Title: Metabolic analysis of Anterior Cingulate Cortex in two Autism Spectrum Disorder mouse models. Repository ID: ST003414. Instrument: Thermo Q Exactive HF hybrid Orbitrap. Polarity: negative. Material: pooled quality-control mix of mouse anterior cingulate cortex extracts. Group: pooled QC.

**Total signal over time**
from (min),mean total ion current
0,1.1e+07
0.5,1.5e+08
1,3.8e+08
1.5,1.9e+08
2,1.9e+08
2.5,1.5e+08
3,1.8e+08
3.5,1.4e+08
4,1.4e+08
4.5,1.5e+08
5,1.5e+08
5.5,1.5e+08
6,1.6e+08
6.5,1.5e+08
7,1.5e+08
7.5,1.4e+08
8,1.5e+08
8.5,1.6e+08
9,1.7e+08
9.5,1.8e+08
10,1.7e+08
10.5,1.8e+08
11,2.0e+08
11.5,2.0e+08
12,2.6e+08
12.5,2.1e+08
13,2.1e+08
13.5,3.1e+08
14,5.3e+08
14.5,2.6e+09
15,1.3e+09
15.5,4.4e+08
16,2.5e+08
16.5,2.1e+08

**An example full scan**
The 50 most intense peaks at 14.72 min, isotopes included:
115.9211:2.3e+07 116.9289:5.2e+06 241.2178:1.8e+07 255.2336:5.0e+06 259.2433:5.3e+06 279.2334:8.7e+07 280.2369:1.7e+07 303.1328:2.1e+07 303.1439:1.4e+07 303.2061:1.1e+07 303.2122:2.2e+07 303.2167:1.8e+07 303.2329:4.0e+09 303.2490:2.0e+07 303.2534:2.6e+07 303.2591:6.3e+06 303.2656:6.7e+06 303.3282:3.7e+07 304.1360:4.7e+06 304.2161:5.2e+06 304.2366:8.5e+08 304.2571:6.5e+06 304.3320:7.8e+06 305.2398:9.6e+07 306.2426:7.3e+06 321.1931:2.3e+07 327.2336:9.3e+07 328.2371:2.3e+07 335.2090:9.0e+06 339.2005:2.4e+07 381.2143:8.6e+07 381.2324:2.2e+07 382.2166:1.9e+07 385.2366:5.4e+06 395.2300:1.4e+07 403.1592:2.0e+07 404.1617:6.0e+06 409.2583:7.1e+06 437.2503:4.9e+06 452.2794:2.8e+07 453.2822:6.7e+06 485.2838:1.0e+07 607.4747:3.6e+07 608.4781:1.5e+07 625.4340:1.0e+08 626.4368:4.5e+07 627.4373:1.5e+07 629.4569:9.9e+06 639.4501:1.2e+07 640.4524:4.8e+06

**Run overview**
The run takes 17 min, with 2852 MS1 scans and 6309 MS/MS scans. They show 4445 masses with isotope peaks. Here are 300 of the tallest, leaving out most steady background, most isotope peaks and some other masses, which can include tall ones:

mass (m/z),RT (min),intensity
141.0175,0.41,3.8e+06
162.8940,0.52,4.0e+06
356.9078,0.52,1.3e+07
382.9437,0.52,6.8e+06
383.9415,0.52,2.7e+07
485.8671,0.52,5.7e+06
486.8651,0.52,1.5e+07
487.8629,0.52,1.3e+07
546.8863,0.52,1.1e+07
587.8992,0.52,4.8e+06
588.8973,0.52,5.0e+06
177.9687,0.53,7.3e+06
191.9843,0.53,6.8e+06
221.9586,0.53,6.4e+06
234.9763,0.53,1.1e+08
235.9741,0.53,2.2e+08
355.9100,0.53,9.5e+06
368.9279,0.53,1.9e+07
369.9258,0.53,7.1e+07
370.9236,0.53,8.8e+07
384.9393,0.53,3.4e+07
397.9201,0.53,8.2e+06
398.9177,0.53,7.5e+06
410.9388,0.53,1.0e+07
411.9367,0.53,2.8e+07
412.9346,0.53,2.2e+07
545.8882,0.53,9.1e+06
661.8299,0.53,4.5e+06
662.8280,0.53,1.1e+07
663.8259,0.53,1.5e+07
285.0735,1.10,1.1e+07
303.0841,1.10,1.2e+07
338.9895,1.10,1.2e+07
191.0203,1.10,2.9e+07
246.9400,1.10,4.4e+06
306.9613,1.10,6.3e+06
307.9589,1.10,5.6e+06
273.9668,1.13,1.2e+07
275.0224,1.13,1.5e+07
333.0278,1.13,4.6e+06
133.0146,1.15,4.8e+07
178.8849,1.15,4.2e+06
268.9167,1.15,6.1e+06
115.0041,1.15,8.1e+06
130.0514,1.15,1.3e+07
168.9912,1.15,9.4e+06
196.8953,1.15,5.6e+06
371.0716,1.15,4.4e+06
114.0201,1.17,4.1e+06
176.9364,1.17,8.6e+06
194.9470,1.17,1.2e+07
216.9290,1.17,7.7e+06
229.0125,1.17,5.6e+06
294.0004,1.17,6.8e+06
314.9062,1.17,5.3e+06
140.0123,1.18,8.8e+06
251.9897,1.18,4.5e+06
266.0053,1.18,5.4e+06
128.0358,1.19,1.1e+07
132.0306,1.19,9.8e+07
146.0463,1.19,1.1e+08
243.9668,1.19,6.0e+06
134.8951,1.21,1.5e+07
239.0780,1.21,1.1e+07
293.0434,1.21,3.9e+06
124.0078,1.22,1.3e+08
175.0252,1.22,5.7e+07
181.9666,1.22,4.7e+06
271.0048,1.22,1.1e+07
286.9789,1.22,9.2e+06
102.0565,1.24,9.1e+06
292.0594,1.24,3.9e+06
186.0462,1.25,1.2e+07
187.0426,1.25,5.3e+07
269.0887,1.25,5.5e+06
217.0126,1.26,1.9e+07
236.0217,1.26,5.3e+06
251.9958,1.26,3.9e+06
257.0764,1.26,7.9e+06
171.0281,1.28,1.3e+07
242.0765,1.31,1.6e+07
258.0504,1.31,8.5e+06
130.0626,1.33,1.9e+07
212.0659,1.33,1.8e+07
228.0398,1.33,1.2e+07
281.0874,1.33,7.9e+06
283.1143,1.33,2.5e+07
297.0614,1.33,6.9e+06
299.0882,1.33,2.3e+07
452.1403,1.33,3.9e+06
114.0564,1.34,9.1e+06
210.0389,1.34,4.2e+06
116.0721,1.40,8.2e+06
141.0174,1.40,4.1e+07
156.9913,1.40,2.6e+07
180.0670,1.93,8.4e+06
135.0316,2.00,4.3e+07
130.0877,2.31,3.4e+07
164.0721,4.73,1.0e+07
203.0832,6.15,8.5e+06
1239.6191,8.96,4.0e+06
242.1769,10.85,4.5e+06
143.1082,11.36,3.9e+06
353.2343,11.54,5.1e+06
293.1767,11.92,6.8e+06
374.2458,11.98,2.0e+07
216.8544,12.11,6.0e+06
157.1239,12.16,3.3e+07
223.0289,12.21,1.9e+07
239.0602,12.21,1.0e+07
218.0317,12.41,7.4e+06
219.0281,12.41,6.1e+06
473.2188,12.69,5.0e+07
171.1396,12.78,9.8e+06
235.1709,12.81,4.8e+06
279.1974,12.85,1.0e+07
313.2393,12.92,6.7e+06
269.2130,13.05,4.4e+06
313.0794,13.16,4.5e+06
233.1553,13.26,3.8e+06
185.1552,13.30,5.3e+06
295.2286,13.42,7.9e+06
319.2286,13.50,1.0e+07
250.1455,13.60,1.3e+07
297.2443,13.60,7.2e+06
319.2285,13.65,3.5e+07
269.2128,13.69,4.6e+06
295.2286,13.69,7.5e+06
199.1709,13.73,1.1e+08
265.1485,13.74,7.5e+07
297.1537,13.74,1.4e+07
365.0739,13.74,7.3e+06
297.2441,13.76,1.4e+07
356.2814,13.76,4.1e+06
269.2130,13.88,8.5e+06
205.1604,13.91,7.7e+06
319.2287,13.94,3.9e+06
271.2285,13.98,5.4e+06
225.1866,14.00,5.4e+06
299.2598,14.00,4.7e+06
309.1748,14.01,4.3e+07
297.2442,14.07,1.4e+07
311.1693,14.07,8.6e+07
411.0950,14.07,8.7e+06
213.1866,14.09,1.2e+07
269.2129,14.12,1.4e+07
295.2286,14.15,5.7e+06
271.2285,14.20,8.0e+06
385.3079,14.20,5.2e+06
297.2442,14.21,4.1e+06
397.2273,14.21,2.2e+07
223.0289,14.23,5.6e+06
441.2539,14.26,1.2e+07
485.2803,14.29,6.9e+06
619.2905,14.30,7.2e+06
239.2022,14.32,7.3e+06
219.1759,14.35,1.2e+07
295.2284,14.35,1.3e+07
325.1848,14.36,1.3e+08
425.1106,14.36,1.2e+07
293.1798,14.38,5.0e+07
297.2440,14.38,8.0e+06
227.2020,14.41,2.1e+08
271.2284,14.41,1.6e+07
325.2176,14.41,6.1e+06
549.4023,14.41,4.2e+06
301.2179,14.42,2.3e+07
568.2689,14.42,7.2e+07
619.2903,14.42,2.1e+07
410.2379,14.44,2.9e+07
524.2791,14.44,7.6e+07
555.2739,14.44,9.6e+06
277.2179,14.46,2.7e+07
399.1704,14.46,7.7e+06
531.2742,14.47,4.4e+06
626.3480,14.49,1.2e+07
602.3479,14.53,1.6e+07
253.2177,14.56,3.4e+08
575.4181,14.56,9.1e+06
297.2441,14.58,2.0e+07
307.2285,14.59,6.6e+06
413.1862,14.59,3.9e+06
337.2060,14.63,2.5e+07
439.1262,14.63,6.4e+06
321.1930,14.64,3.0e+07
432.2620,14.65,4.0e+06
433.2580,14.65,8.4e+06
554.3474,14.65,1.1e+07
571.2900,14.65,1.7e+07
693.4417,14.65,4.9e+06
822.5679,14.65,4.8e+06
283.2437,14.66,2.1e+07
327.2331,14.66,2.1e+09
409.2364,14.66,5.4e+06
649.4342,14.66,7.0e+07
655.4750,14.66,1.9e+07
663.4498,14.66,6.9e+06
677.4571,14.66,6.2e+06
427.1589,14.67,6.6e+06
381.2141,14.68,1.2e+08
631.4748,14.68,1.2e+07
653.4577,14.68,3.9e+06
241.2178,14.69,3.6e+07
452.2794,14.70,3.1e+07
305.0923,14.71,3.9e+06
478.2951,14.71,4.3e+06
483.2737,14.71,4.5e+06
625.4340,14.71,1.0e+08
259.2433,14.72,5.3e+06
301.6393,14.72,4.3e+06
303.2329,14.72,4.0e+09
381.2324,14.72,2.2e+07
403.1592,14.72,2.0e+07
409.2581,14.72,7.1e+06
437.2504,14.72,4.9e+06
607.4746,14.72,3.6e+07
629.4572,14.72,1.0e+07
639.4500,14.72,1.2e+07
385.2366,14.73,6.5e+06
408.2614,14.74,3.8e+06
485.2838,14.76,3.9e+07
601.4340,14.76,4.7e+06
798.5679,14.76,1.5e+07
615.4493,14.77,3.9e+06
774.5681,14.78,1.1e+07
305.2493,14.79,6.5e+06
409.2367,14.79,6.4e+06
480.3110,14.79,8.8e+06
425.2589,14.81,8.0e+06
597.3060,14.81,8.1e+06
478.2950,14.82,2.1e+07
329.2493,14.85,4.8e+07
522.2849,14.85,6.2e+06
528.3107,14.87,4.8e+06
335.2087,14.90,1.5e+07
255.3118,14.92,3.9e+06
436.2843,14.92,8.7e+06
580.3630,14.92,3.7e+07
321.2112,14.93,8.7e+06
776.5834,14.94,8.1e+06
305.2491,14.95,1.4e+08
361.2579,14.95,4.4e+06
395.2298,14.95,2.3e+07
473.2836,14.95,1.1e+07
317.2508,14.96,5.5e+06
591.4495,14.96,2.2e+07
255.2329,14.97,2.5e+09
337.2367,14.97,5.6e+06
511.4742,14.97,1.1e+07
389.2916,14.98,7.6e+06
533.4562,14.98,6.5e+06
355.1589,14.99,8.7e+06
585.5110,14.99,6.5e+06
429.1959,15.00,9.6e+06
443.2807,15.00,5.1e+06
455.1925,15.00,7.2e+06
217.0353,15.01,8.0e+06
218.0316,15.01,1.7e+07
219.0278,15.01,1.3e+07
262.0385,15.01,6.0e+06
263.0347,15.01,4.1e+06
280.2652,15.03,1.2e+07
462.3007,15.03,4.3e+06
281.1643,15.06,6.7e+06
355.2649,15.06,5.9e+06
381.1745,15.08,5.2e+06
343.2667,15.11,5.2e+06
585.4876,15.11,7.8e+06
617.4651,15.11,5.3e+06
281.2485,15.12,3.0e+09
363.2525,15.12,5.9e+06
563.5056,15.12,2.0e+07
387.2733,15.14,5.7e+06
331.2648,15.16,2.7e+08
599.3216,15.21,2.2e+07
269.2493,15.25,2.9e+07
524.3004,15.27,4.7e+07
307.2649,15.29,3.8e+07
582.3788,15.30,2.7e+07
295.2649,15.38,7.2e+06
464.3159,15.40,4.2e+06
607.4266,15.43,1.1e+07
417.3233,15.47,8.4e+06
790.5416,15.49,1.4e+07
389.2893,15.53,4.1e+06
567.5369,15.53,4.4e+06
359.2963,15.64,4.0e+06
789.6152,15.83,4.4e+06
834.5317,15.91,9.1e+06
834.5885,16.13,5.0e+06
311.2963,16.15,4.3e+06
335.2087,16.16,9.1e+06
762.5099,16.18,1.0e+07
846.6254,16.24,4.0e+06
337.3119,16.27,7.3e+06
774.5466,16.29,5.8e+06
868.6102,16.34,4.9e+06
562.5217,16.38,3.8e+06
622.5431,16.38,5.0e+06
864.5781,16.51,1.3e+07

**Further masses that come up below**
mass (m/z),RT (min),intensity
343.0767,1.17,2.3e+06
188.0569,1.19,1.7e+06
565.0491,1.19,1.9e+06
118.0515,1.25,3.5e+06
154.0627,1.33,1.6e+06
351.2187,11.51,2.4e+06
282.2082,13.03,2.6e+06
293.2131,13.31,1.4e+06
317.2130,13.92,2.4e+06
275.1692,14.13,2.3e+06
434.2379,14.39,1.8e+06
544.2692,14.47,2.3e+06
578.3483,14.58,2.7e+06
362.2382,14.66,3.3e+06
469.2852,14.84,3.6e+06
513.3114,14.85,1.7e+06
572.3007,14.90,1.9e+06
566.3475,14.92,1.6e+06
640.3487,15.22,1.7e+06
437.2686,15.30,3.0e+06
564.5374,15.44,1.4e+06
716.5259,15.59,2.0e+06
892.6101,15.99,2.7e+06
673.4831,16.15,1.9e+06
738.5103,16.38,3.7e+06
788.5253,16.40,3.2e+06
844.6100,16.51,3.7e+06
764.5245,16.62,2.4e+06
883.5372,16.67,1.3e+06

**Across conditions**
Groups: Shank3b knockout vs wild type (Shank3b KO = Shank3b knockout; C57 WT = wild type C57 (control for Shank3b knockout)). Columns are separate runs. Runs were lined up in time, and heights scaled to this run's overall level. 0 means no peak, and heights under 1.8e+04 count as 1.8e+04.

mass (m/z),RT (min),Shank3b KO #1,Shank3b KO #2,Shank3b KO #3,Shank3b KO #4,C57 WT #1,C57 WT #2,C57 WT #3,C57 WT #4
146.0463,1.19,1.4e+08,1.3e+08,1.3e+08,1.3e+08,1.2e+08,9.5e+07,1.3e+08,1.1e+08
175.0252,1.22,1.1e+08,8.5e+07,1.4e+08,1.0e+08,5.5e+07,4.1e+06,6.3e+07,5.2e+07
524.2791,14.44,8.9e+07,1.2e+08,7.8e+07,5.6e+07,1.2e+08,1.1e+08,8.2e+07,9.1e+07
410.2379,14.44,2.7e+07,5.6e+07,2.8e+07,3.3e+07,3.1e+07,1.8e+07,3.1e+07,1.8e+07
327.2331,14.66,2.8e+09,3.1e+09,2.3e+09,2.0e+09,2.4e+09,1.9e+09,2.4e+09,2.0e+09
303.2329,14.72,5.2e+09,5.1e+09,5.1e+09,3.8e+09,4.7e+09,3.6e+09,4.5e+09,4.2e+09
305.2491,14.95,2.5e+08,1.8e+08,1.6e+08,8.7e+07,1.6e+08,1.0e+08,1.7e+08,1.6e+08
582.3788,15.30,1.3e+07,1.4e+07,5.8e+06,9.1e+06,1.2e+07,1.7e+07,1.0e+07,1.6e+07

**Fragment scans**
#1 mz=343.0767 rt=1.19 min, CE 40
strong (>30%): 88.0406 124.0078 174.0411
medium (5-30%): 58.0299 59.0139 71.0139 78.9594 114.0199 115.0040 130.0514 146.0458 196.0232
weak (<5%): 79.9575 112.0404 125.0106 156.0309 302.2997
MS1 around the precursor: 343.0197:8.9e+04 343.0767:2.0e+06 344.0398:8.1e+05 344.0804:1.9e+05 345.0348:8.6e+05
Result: Tentatively .gamma.-Glutamyl-L-glutamic Acid, NC(CCC(=O)NC(CCC(=O)O)C(=O)O)C(=O)O (C10H16N2O7, [M-H+HCOONa]-). Likely class: Carboxylic acids and derivatives. This ion alone may not settle the call.
Fragment ions:
196.0232: C6H7NNaO5-
174.0411: C6H8NO5-
156.0309: C6H6NO4-
146.0458: C5H8NO4-
130.0514: C5H8NO3-
115.0040: C4H3O4-
114.0199: C4H4NO3-
88.0406: C3H6NO2-
71.0139: C3H3O2-
59.0139: C2H3O2-
58.0299: C2H4NO-

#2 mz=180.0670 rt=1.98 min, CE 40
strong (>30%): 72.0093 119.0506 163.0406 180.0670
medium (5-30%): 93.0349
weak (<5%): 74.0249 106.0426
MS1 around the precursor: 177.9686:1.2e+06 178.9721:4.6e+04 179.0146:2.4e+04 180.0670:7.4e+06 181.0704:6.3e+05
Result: Neutral formula C9H11NO3 ([M-H]-); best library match Tyrosine, SMILES NC(Cc1ccc(O)cc1)C(=O)O.
Fragment ions:
180.0670: C9H10NO3- precursor
163.0406: C9H7O3- loss of NH3
119.0506: C8H7O- loss of CH3NO2
93.0349: C6H5O- loss of C3H5NO2
74.0249: C2H4NO2- glycinate
72.0093: C2H2NO2-

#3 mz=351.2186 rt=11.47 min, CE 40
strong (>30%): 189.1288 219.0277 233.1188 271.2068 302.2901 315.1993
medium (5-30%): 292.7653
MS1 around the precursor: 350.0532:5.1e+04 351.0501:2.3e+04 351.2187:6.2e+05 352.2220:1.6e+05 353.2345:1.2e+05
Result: Likely Prostaglandin E2, CCCCCC(O)C=CC1C(O)CC(=O)C1CC=CCCCC(=O)O or a close isomer (C20H32O5, [M-H]-). Likely class: Fatty Acyls.
Fragment ions:
271.2068: C19H27O- loss of CH4O4
233.1188: C14H17O3-
189.1288: C13H17O-
Ranked candidates for C20H32O5 [M-H]-:
Prostaglandin E2, CCCCCC(O)C=CC1C(O)CC(=O)C1CC=CCCCC(=O)O: 0.47
CCCCCC(O)C=CC1C(O)CC2COC(=CCCCC(=O)O)C21: 0.16
PGI2, CCCCCC(O)C=CC1C(O)CC2OC(=CCCCC(=O)O)CC21: 0.07
Prostaglandin H2, CCCCCC(O)C=CC1C2CC(OO2)C1CC=CCCCC(=O)O: 0.05
CCCCCC(O)C=CC1C(O)C2OC2C1CC=CCCCC(=O)O: 0.03
other: 0.22

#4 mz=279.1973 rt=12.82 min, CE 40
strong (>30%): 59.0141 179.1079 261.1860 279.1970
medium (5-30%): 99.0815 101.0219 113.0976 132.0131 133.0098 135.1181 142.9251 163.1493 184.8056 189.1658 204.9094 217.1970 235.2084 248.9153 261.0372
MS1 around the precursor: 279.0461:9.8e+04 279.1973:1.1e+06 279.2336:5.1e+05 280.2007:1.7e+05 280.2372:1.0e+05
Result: Level 3: C17H28O3 | [M-H]- | FA 17:3;O or isomer.
Fragment ions:
279.1970: C17H27O3- precursor
261.1860: C17H25O2- loss of H2O
235.2084: C16H27O- loss of CO2
217.1970: C16H25- loss of CH2O3
189.1658: C14H21- loss of C3H6O3
179.1079: C11H15O2-
163.1493: C12H19-
135.1181: C10H15-
113.0976: C7H13O-
59.0141: C2H3O2-

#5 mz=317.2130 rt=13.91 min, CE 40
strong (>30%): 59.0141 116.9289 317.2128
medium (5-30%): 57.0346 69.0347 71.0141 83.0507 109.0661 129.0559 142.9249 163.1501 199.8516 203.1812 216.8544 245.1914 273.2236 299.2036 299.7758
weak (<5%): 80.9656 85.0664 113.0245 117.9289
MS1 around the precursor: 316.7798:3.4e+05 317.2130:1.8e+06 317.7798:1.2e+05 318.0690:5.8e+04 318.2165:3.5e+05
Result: Likely the lipid FA 20:5;O (C20H30O3, [M-H]-).
Fragment ions:
317.2128: C20H29O3- precursor
273.2236: C19H29O- loss of CO2
245.1914: C17H25O- loss of C3H4O2
203.1812: C15H23-
163.1501: C12H19-
129.0559: C6H9O3-
113.0245: C5H5O3-
109.0661: C7H9O-
85.0664: C5H9O-
83.0507: C5H7O-
71.0141: C3H3O2-
69.0347: C4H5O-
59.0141: C2H3O2-
57.0346: C3H5O-

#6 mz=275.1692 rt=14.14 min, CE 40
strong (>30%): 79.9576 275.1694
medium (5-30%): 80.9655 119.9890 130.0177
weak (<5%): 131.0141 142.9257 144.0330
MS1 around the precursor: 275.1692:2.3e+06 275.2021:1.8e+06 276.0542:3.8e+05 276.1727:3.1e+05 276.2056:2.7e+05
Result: [M-H]- of C14H28O3S; a weak lead is tetradec-1-ene-1-sulfonic acid, CCCCCCCCCCCCC=CS(=O)(=O)O or something close to it. Likely class: Organic sulfonic acids and derivatives.
Fragment ions:
275.1694: C14H27O3S- precursor
80.9655: HO3S-

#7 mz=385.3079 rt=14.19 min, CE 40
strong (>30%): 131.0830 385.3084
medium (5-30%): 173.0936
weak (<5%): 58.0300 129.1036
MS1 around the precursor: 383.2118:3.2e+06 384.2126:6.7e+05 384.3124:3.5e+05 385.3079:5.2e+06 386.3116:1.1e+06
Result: Likely 3-hydroxyhexadecanoyl ornithine, CCCCCCCCCCCCCC(O)CC(=O)NC(CCCN)C(=O)O or a close isomer (C21H42N2O4, [M-H]-). Likely class: Carboxylic acids and derivatives.
Fragment ions:
385.3084: C21H41N2O4- precursor
173.0936: C7H13N2O3-
131.0830: C5H11N2O2-
129.1036: C6H13N2O-
Ranked candidates for C21H42N2O4 [M-H]-:
3-hydroxyhexadecanoyl ornithine, CCCCCCCCCCCCCC(O)CC(=O)NC(CCCN)C(=O)O: 0.50
other: 0.50

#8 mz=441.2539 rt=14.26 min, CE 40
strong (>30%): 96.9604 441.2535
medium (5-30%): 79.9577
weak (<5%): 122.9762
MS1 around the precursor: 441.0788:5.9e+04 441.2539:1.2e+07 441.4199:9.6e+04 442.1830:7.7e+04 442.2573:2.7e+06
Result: [M-H]- of C20H42O8S; a weak lead is CCCCCCCCCCCCOCCOCCOCCOCCOS(=O)(=O)O or something close to it. Likely class: Organic sulfuric acids and derivatives.
Fragment ions:
441.2535: C20H41O8S- precursor
122.9762: C2H3O4S-
96.9604: HO4S-

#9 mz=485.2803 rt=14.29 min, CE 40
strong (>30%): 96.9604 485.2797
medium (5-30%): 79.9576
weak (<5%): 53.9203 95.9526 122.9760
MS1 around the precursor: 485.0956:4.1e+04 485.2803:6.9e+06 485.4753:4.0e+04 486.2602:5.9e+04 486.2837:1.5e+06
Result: [M-H]- of C22H46O9S; a weak lead is C12-alkyl-5-ethoxy-sulfate, CCCCCCCCCCCCOCCOCCOCCOCCOCCOS(=O)(=O)O or something close to it. Likely class: Organic sulfuric acids and derivatives.
Fragment ions:
485.2797: C22H45O9S- precursor
122.9760: C2H3O4S-
96.9604: HO4S-

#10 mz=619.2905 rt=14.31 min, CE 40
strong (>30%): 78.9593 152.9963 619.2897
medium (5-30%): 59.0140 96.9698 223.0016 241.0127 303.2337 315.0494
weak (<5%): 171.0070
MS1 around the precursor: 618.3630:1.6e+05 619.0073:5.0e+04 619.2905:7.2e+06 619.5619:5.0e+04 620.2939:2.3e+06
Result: Lipid: LPI 20:4 (C29H49O12P, [M-H]-).
Fragment ions:
619.2897: C29H48O12P- precursor
315.0494: C9H16O10P-
303.2337: C20H31O2-
241.0127: C6H10O8P-
223.0016: C6H8O7P-
152.9963: C3H6O5P-
96.9698: H2O4P-
78.9593: O3P-
59.0140: C2H3O2-

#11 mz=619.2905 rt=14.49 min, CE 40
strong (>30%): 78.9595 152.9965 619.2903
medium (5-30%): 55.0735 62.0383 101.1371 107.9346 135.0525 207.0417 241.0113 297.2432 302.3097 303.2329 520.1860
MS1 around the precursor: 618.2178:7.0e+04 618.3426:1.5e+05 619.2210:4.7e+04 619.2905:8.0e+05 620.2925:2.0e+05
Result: Tentatively the lipid LPI 18:1 (C27H51O12P, [M+Na-2H]-). This ion alone may not settle the call.
Fragment ions:
619.2903: C27H49NaO12P- precursor
303.2329: C20H31O2-
207.0417: C5H13NaO5P-
78.9595: O3P-

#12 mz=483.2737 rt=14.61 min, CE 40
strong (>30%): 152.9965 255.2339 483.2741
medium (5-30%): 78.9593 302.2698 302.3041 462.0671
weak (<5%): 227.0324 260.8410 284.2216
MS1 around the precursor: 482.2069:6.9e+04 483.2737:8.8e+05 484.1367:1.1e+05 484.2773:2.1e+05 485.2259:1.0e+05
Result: LPG 16:0, C22H45O9P, [M-H]-; lysophosphatidylglycerol by its class-specific fragments.
Fragment ions:
483.2741: C22H44O9P- precursor
255.2339: C16H31O2-
227.0324: C6H12O7P-
152.9965: C3H6O5P-
78.9593: O3P-

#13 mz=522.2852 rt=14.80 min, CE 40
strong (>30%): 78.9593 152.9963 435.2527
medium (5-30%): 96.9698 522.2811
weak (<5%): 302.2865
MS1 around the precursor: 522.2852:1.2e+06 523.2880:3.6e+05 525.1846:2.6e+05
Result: Likely the lipid LPS 18:1 (C24H46NO9P, [M-H]-).
Fragment ions:
522.2811: C24H45NO9P- precursor
435.2527: C21H40O7P- loss of C3H5NO2
302.2865: C21H36N-
152.9963: C3H6O5P-
96.9698: H2O4P-
78.9593: O3P-

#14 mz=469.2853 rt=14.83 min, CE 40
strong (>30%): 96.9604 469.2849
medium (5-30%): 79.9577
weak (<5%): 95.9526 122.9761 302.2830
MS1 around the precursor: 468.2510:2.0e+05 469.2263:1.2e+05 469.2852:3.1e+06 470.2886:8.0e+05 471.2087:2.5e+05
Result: [M-H]- of C22H46O8S; a weak lead is CCCCCCCCCCCCCCOCCOCCOCCOCCOS(=O)(=O)O or something close to it. Likely class: Organic sulfuric acids and derivatives.
Fragment ions:
469.2849: C22H45O8S- precursor
122.9761: C2H3O4S-
96.9604: HO4S-

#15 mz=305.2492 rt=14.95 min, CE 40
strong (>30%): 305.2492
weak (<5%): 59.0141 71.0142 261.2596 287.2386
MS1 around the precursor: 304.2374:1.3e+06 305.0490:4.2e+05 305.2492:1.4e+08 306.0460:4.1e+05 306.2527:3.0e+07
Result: [M-H]- of FA 20:3, C20H34O2.
Fragment ions:
305.2492: C20H33O2- precursor
287.2386: C20H31O- loss of H2O
261.2596: C19H33- loss of CO2
71.0142: C3H3O2-
59.0141: C2H3O2-

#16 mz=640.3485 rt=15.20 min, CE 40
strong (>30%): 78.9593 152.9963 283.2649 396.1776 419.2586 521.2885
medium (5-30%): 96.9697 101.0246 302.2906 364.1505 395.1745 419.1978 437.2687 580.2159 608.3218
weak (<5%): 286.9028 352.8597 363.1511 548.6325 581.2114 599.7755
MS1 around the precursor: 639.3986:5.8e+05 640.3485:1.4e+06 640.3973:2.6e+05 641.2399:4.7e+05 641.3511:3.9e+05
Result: Tentatively the lipid PS 21:0 (C27H52NO10P, [M+CH3COO]-).
Fragment ions:
608.3218: C28H51NO11P- loss of CH4O
521.2885: C25H46O9P-
437.2687: C21H42O7P-
419.2586: C21H40O6P-
283.2649: C18H35O2-
152.9963: C3H6O5P-
101.0246: C4H5O3-
96.9697: H2O4P-
78.9593: O3P-

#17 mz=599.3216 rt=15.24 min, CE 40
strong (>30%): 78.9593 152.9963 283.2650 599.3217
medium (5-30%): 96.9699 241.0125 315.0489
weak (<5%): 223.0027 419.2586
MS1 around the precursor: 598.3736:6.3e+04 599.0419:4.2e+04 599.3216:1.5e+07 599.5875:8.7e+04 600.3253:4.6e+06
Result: [M-H]- of LPI 18:0, C27H53O12P (rule-based lipid annotation).
Fragment ions:
599.3217: C27H52O12P- precursor
419.2586: C21H40O6P-
315.0489: C9H16O10P-
283.2650: C18H35O2-
241.0125: C6H10O8P-
152.9963: C3H6O5P-
96.9699: H2O4P-
78.9593: O3P-

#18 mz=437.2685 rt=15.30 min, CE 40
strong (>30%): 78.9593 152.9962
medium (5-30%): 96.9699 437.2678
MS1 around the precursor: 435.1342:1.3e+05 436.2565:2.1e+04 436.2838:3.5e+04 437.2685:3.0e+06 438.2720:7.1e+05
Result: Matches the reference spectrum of LPA 18:0: C21H43O7P, ion [M-H]-. Class: lysophosphatidic acid.
Fragment ions:
437.2678: C21H42O7P- precursor
152.9962: C3H6O5P-
96.9699: H2O4P-
78.9593: O3P-

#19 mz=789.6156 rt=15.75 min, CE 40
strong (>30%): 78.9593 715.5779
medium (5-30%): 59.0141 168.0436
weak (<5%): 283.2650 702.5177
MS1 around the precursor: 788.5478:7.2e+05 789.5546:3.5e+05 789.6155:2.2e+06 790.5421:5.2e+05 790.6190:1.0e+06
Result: [M+CH3COO]- of SM 36:1;O2, C41H83N2O6P.
Fragment ions:
715.5779: C40H80N2O6P- loss of C3H6O2
168.0436: C4H11NO4P-
78.9593: O3P-
59.0141: C2H3O2-

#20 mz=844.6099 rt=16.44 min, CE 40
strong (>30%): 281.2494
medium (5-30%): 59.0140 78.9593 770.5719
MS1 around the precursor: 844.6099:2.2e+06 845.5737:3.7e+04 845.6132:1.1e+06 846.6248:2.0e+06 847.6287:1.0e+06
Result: Level 3: PC 18:1_18:1 | C44H84NO8P | [M+CH3COO]-. Chain lengths come from the fragments; sn-positions and double-bond positions are open.
Fragment ions:
770.5719: C43H81NO8P- loss of C3H6O2
281.2494: C18H33O2-
78.9593: O3P-
59.0140: C2H3O2-

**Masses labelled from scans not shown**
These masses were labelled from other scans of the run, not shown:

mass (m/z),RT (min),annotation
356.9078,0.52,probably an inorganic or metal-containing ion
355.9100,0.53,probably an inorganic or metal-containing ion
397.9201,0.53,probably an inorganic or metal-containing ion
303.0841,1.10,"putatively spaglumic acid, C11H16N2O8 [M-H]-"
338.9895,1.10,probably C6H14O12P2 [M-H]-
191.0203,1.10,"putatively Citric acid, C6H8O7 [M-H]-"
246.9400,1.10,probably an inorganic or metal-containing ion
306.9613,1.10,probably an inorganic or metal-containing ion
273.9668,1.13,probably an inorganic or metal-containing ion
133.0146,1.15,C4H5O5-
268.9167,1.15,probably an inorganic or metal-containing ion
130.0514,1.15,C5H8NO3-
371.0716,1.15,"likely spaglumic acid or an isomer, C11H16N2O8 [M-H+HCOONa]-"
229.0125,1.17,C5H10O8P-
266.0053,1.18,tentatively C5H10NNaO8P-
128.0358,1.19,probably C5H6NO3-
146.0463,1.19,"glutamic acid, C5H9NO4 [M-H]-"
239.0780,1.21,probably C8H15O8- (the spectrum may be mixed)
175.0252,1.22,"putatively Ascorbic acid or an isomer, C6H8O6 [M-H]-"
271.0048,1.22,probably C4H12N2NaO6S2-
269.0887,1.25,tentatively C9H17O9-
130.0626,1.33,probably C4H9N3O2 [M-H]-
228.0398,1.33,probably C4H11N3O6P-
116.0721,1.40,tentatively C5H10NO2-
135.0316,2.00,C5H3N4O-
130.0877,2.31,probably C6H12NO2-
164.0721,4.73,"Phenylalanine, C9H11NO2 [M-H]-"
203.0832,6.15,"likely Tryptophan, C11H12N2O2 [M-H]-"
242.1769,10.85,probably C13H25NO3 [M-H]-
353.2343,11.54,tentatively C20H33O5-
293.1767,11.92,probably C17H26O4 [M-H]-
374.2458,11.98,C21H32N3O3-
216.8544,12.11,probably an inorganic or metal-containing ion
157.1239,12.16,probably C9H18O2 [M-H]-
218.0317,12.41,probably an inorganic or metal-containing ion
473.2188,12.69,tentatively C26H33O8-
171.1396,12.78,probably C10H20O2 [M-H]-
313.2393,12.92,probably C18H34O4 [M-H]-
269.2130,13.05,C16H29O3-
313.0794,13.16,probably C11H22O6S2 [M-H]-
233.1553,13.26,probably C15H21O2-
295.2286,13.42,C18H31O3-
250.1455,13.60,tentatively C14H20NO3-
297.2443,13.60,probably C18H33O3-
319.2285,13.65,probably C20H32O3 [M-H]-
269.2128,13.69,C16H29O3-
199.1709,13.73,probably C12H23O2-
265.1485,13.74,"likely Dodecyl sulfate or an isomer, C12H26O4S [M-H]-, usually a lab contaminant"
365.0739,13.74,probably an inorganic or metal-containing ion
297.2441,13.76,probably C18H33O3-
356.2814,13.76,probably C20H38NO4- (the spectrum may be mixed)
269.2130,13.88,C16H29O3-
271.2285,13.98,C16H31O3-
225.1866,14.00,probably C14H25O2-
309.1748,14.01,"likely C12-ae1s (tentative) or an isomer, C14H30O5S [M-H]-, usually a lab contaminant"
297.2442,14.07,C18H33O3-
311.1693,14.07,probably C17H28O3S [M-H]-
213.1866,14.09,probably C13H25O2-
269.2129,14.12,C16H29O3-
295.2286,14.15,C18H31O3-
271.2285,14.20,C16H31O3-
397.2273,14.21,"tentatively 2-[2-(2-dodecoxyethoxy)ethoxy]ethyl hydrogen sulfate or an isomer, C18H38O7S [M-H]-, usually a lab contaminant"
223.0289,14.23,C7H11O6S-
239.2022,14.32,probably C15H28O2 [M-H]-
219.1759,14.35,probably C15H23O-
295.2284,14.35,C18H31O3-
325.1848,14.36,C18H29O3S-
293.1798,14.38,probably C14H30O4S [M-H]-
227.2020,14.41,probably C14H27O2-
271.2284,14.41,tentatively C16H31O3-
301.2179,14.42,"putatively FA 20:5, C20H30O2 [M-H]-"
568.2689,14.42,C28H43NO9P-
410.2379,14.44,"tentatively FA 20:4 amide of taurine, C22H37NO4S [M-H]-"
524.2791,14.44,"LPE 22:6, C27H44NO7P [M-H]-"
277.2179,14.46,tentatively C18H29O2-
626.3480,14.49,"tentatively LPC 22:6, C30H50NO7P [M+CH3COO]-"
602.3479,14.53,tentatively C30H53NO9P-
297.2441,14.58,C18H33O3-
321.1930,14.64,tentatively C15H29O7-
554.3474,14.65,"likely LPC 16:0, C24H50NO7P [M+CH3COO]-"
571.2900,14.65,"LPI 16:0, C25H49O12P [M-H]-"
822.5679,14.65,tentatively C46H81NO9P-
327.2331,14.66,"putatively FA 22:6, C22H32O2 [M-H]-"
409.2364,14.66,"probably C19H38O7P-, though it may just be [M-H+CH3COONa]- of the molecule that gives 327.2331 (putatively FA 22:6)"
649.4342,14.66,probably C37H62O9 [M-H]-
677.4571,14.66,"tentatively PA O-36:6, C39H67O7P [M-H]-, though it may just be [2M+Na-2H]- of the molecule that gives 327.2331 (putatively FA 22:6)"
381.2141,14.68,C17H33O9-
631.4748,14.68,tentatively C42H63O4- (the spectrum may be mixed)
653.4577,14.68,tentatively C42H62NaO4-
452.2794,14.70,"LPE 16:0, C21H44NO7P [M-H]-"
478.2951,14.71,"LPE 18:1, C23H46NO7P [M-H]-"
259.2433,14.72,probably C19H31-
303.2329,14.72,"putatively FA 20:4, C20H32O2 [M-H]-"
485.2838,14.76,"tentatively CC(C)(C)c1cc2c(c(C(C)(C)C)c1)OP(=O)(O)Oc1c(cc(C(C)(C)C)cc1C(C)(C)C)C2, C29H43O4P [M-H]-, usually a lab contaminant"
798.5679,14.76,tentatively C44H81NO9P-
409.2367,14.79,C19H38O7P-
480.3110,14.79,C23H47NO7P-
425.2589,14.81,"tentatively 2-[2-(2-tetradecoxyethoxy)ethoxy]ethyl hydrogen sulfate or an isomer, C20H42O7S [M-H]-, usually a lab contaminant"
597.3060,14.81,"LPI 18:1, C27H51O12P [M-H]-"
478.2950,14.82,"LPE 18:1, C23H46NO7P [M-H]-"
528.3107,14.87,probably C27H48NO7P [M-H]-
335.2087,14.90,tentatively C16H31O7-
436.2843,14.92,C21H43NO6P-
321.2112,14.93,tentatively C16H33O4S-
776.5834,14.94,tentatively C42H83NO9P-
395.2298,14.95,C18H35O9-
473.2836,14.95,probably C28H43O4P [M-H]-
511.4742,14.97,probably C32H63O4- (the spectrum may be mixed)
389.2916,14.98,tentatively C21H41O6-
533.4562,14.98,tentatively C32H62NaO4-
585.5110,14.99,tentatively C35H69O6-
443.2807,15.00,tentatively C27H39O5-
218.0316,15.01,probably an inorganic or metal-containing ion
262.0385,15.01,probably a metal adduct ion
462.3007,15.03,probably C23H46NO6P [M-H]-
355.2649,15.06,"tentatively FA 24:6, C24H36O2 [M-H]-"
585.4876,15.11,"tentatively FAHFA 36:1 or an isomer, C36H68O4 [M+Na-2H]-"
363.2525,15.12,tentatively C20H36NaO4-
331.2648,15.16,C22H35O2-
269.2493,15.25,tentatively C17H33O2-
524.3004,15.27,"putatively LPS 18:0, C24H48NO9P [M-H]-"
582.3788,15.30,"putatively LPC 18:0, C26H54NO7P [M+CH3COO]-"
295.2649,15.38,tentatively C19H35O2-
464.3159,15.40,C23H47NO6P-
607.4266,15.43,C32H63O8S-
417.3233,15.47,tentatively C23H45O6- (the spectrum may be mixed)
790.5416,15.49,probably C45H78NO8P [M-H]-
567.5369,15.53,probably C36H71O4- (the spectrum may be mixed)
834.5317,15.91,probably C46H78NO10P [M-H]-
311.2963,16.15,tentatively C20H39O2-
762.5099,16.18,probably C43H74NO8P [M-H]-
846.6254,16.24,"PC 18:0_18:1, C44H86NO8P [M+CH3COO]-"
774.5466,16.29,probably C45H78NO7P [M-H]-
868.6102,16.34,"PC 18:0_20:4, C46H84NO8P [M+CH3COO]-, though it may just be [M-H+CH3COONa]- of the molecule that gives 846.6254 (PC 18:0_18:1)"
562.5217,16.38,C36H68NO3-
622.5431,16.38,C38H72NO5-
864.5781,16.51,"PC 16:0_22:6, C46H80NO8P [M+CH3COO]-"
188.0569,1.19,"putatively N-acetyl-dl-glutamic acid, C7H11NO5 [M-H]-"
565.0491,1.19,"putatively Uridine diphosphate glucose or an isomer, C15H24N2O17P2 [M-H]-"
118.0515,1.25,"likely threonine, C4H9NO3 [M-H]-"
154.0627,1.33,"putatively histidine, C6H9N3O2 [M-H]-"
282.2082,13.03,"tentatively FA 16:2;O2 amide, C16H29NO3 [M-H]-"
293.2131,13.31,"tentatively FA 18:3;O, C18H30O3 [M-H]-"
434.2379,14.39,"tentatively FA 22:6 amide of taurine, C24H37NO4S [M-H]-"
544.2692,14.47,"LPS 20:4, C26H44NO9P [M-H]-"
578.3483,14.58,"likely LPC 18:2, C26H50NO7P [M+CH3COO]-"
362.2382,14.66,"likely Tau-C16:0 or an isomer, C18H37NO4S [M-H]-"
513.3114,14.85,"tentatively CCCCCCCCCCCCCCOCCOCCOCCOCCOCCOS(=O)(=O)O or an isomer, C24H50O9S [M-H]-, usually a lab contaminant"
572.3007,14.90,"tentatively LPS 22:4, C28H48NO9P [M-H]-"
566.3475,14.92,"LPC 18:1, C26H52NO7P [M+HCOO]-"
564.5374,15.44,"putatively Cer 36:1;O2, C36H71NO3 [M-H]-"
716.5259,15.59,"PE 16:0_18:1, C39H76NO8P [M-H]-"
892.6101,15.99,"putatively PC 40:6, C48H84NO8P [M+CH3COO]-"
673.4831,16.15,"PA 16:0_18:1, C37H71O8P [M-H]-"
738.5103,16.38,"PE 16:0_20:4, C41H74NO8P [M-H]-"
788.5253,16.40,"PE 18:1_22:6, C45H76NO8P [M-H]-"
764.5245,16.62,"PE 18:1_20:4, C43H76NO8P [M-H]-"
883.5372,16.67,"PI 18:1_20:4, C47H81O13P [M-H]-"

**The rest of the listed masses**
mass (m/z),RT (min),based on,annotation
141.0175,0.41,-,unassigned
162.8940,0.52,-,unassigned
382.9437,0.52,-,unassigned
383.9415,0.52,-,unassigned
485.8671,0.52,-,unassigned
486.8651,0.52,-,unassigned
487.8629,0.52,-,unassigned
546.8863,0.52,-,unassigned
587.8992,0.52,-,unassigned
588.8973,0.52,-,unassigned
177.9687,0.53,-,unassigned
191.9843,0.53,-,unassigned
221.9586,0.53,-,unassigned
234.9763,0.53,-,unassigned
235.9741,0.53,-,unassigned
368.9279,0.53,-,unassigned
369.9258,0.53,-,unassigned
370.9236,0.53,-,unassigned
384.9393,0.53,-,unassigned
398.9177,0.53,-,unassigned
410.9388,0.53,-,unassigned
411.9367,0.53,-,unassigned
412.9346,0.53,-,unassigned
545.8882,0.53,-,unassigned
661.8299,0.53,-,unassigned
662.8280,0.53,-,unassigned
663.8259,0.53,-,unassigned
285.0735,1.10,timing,probably [M-H-H2O]- of the molecule that gives 303.0841 (putatively spaglumic acid)
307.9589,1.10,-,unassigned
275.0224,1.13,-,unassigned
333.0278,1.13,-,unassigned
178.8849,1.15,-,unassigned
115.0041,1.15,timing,probably [M-H-H2O]- of the molecule that gives 133.0146 (C4H6O5)
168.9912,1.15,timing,probably [M+Cl]- of the molecule that gives 133.0146 (C4H6O5)
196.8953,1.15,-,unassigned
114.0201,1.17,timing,probably an in-source fragment of the molecule that gives 343.0767 (tentatively .gamma.-Glutamyl-L-glutamic Acid)
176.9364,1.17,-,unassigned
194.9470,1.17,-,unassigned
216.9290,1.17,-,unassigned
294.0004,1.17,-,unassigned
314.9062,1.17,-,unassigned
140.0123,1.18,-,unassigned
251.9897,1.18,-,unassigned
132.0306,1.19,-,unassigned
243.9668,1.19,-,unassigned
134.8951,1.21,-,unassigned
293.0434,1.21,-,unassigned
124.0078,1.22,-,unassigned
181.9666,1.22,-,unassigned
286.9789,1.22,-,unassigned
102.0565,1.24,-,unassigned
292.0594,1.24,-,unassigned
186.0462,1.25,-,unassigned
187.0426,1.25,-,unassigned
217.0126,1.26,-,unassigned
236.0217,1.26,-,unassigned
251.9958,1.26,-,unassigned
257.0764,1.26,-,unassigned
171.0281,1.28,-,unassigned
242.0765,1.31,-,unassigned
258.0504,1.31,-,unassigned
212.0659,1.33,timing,probably [M-H+CH3COONa]- of the molecule that gives 130.0626 (C4H9N3O2)
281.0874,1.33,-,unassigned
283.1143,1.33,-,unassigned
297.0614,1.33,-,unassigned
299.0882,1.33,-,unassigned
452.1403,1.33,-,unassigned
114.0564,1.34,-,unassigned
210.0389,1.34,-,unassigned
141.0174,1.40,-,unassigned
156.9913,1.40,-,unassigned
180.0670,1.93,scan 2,"putatively Tyrosine, C9H11NO3 [M-H]-"
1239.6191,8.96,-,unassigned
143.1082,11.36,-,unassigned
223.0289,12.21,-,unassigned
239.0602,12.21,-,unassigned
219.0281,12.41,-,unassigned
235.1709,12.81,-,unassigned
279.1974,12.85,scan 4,"tentatively FA 17:3;O or an isomer, C17H28O3 [M-H]-"
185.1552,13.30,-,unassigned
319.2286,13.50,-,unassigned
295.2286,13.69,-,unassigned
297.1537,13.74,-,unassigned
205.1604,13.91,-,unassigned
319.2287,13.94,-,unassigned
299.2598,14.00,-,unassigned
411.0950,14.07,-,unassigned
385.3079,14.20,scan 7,"likely 3-hydroxyhexadecanoyl ornithine or an isomer, C21H42N2O4 [M-H]-"
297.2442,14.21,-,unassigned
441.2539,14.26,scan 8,"tentatively CCCCCCCCCCCCOCCOCCOCCOCCOS(=O)(=O)O or an isomer, C20H42O8S [M-H]-, usually a lab contaminant"
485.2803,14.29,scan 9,"tentatively C12-alkyl-5-ethoxy-sulfate or an isomer, C22H46O9S [M-H]-, usually a lab contaminant"
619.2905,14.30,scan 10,"LPI 20:4, C29H49O12P [M-H]-"
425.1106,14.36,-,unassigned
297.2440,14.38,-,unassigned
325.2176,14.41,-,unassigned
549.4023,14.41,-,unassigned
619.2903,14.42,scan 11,"tentatively LPI 18:1, C27H51O12P [M+Na-2H]-"
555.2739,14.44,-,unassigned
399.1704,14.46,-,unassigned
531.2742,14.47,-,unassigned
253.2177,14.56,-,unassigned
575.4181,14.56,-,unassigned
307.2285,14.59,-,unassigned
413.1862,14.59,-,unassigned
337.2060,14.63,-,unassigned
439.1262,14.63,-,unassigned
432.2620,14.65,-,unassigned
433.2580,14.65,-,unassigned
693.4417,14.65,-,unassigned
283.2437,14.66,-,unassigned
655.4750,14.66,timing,probably [2M-H]- of the molecule that gives 327.2331 (putatively FA 22:6)
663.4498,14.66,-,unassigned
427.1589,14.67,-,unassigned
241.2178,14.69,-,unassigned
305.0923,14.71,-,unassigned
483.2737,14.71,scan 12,"LPG 16:0, C22H45O9P [M-H]-"
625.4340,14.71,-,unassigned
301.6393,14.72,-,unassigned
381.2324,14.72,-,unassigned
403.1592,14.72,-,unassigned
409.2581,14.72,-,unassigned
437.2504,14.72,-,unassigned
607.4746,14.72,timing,probably [2M-H]- of the molecule that gives 303.2329 (putatively FA 20:4)
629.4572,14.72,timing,probably [2M+Na-2H]- of the molecule that gives 303.2329 (putatively FA 20:4)
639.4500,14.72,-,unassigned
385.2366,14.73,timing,probably [M-H+CH3COONa]- of the molecule that gives 303.2329 (putatively FA 20:4)
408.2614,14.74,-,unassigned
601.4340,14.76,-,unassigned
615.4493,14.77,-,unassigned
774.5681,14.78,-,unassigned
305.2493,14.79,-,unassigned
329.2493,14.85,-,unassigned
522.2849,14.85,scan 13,"likely LPS 18:1, C24H46NO9P [M-H]-"
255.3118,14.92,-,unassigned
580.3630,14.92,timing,probably [M+CH3COO]- of the molecule that gives 566.3475 (LPC 18:1)
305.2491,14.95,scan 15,"FA 20:3, C20H34O2 [M-H]-"
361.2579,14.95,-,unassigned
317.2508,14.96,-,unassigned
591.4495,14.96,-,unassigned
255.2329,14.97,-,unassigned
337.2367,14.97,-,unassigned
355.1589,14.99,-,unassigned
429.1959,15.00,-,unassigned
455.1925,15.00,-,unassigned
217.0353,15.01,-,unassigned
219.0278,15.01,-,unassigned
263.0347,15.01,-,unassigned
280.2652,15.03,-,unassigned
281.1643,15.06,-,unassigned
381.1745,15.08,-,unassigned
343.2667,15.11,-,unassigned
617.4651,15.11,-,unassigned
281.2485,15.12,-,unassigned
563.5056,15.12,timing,probably [M-H]- of the molecule that gives 585.4876 (tentatively FAHFA 36:1 or an isomer)
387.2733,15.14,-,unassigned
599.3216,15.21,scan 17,"LPI 18:0, C27H53O12P [M-H]-"
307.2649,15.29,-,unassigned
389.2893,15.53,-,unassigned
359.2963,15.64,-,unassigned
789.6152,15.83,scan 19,"SM 36:1;O2, C41H83N2O6P [M+CH3COO]-"
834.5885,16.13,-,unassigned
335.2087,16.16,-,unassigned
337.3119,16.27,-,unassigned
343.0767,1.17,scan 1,"tentatively .gamma.-Glutamyl-L-glutamic Acid, C10H16N2O7 [M-H+HCOONa]-"
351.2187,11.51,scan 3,"likely Prostaglandin E2 or an isomer, C20H32O5 [M-H]-"
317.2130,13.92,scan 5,"likely FA 20:5;O, C20H30O3 [M-H]-"
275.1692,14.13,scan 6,"tentatively tetradec-1-ene-1-sulfonic acid or an isomer, C14H28O3S [M-H]-, usually a lab contaminant"
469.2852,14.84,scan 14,"tentatively CCCCCCCCCCCCCCOCCOCCOCCOCCOS(=O)(=O)O or an isomer, C22H46O8S [M-H]-, usually a lab contaminant"
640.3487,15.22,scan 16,"tentatively PS 21:0, C27H52NO10P [M+CH3COO]-"
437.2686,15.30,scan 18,"putatively LPA 18:0, C21H43O7P [M-H]-"
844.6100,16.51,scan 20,"PC 18:1_18:1, C44H84NO8P [M+CH3COO]-"

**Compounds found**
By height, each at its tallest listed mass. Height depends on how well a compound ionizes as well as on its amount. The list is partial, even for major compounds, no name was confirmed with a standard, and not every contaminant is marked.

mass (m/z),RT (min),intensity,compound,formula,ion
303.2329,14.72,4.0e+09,putatively FA 20:4,C20H32O2,[M-H]-
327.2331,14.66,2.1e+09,putatively FA 22:6,C22H32O2,[M-H]-
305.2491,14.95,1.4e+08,FA 20:3,C20H34O2,[M-H]-
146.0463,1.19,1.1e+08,glutamic acid,C5H9NO4,[M-H]-
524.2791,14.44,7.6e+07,LPE 22:6,C27H44NO7P,[M-H]-
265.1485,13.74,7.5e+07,"likely Dodecyl sulfate or an isomer, usually a lab contaminant",C12H26O4S,[M-H]-
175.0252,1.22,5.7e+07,putatively Ascorbic acid or an isomer,C6H8O6,[M-H]-
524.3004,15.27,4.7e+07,putatively LPS 18:0,C24H48NO9P,[M-H]-
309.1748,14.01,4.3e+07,"likely C12-ae1s (tentative) or an isomer, usually a lab contaminant",C14H30O5S,[M-H]-
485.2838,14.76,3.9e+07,"tentatively CC(C)(C)c1cc2c(c(C(C)(C)C)c1)OP(=O)(O)Oc1c(cc(C(C)(C)C)cc1C(C)(C)C)C2, usually a lab contaminant",C29H43O4P,[M-H]-
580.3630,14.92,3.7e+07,LPC 18:1,C26H52NO7P,probably [M+CH3COO]-
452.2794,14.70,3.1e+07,LPE 16:0,C21H44NO7P,[M-H]-
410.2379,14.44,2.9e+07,tentatively FA 20:4 amide of taurine,C22H37NO4S,[M-H]-
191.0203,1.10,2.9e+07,putatively Citric acid,C6H8O7,[M-H]-
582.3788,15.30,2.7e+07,putatively LPC 18:0,C26H54NO7P,[M+CH3COO]-
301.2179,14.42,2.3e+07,putatively FA 20:5,C20H30O2,[M-H]-
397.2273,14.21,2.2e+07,"tentatively 2-[2-(2-dodecoxyethoxy)ethoxy]ethyl hydrogen sulfate or an isomer, usually a lab contaminant",C18H38O7S,[M-H]-
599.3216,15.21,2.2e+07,LPI 18:0,C27H53O12P,[M-H]-
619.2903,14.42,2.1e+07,tentatively LPI 18:1,C27H51O12P,[M+Na-2H]-
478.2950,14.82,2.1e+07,LPE 18:1,C23H46NO7P,[M-H]-
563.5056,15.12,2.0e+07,tentatively FAHFA 36:1 or an isomer,C36H68O4,probably [M-H]-
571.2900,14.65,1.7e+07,LPI 16:0,C25H49O12P,[M-H]-
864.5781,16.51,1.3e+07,PC 16:0_22:6,C46H80NO8P,[M+CH3COO]-
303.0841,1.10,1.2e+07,putatively spaglumic acid,C11H16N2O8,[M-H]-
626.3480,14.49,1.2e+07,tentatively LPC 22:6,C30H50NO7P,[M+CH3COO]-
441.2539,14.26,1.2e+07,"tentatively CCCCCCCCCCCCOCCOCCOCCOCCOS(=O)(=O)O or an isomer, usually a lab contaminant",C20H42O8S,[M-H]-
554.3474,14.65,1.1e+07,likely LPC 16:0,C24H50NO7P,[M+CH3COO]-
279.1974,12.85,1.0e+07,tentatively FA 17:3;O or an isomer,C17H28O3,[M-H]-
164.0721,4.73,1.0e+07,Phenylalanine,C9H11NO2,[M-H]-
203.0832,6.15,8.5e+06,likely Tryptophan,C11H12N2O2,[M-H]-
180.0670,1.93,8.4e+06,putatively Tyrosine,C9H11NO3,[M-H]-
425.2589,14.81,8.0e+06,"tentatively 2-[2-(2-tetradecoxyethoxy)ethoxy]ethyl hydrogen sulfate or an isomer, usually a lab contaminant",C20H42O7S,[M-H]-
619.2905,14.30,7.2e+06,LPI 20:4,C29H49O12P,[M-H]-
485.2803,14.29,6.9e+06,"tentatively C12-alkyl-5-ethoxy-sulfate or an isomer, usually a lab contaminant",C22H46O9S,[M-H]-
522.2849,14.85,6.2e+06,likely LPS 18:1,C24H46NO9P,[M-H]-
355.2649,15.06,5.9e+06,tentatively FA 24:6,C24H36O2,[M-H]-
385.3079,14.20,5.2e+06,likely 3-hydroxyhexadecanoyl ornithine or an isomer,C21H42N2O4,[M-H]-
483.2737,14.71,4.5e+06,LPG 16:0,C22H45O9P,[M-H]-
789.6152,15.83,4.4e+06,SM 36:1;O2,C41H83N2O6P,[M+CH3COO]-
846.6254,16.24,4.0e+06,PC 18:0_18:1,C44H86NO8P,[M+CH3COO]-
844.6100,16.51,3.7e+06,PC 18:1_18:1,C44H84NO8P,[M+CH3COO]-
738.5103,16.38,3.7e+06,PE 16:0_20:4,C41H74NO8P,[M-H]-
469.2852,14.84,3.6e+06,"tentatively CCCCCCCCCCCCCCOCCOCCOCCOCCOS(=O)(=O)O or an isomer, usually a lab contaminant",C22H46O8S,[M-H]-
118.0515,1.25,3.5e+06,likely threonine,C4H9NO3,[M-H]-
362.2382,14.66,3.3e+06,likely Tau-C16:0 or an isomer,C18H37NO4S,[M-H]-
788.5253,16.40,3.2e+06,PE 18:1_22:6,C45H76NO8P,[M-H]-
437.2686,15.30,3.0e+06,putatively LPA 18:0,C21H43O7P,[M-H]-
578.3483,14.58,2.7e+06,likely LPC 18:2,C26H50NO7P,[M+CH3COO]-
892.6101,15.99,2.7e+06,putatively PC 40:6,C48H84NO8P,[M+CH3COO]-
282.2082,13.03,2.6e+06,tentatively FA 16:2;O2 amide,C16H29NO3,[M-H]-
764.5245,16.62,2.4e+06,PE 18:1_20:4,C43H76NO8P,[M-H]-
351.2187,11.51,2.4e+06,likely Prostaglandin E2 or an isomer,C20H32O5,[M-H]-
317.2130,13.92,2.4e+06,likely FA 20:5;O,C20H30O3,[M-H]-
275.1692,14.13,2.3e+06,"tentatively tetradec-1-ene-1-sulfonic acid or an isomer, usually a lab contaminant",C14H28O3S,[M-H]-
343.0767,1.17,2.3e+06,tentatively .gamma.-Glutamyl-L-glutamic Acid,C10H16N2O7,[M-H+HCOONa]-
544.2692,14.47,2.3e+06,LPS 20:4,C26H44NO9P,[M-H]-
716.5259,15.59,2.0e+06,PE 16:0_18:1,C39H76NO8P,[M-H]-
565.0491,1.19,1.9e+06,putatively Uridine diphosphate glucose or an isomer,C15H24N2O17P2,[M-H]-
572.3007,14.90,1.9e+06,tentatively LPS 22:4,C28H48NO9P,[M-H]-
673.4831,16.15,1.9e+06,PA 16:0_18:1,C37H71O8P,[M-H]-
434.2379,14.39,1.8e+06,tentatively FA 22:6 amide of taurine,C24H37NO4S,[M-H]-
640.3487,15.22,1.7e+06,tentatively PS 21:0,C27H52NO10P,[M+CH3COO]-
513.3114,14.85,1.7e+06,"tentatively CCCCCCCCCCCCCCOCCOCCOCCOCCOCCOS(=O)(=O)O or an isomer, usually a lab contaminant",C24H50O9S,[M-H]-
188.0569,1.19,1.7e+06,putatively N-acetyl-dl-glutamic acid,C7H11NO5,[M-H]-
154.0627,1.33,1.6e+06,putatively histidine,C6H9N3O2,[M-H]-
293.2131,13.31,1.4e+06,tentatively FA 18:3;O,C18H30O3,[M-H]-
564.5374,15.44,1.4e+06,putatively Cer 36:1;O2,C36H71NO3,[M-H]-
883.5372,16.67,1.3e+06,PI 18:1_20:4,C47H81O13P,[M-H]-

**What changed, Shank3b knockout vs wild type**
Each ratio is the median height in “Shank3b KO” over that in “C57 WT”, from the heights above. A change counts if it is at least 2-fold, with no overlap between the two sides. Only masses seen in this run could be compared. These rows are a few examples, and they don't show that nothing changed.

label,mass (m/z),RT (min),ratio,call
"putatively Ascorbic acid or an isomer, C6H8O6 [M-H]-",175.0252,1.22,1.96,not clearly different
"tentatively FA 20:4 amide of taurine, C22H37NO4S [M-H]-",410.2379,14.44,1.2,not clearly different
"putatively FA 20:4, C20H32O2 [M-H]-",303.2329,14.72,1.2,not clearly different
"putatively FA 22:6, C22H32O2 [M-H]-",327.2331,14.66,1.2,not clearly different
"glutamic acid, C5H9NO4 [M-H]-",146.0463,1.19,1.1,not clearly different
"FA 20:3, C20H34O2 [M-H]-",305.2491,14.95,1.1,not clearly different
"LPE 22:6, C27H44NO7P [M-H]-",524.2791,14.44,0.83,not clearly different
"putatively LPC 18:0, C26H54NO7P [M+CH3COO]-",582.3788,15.30,0.79,not clearly different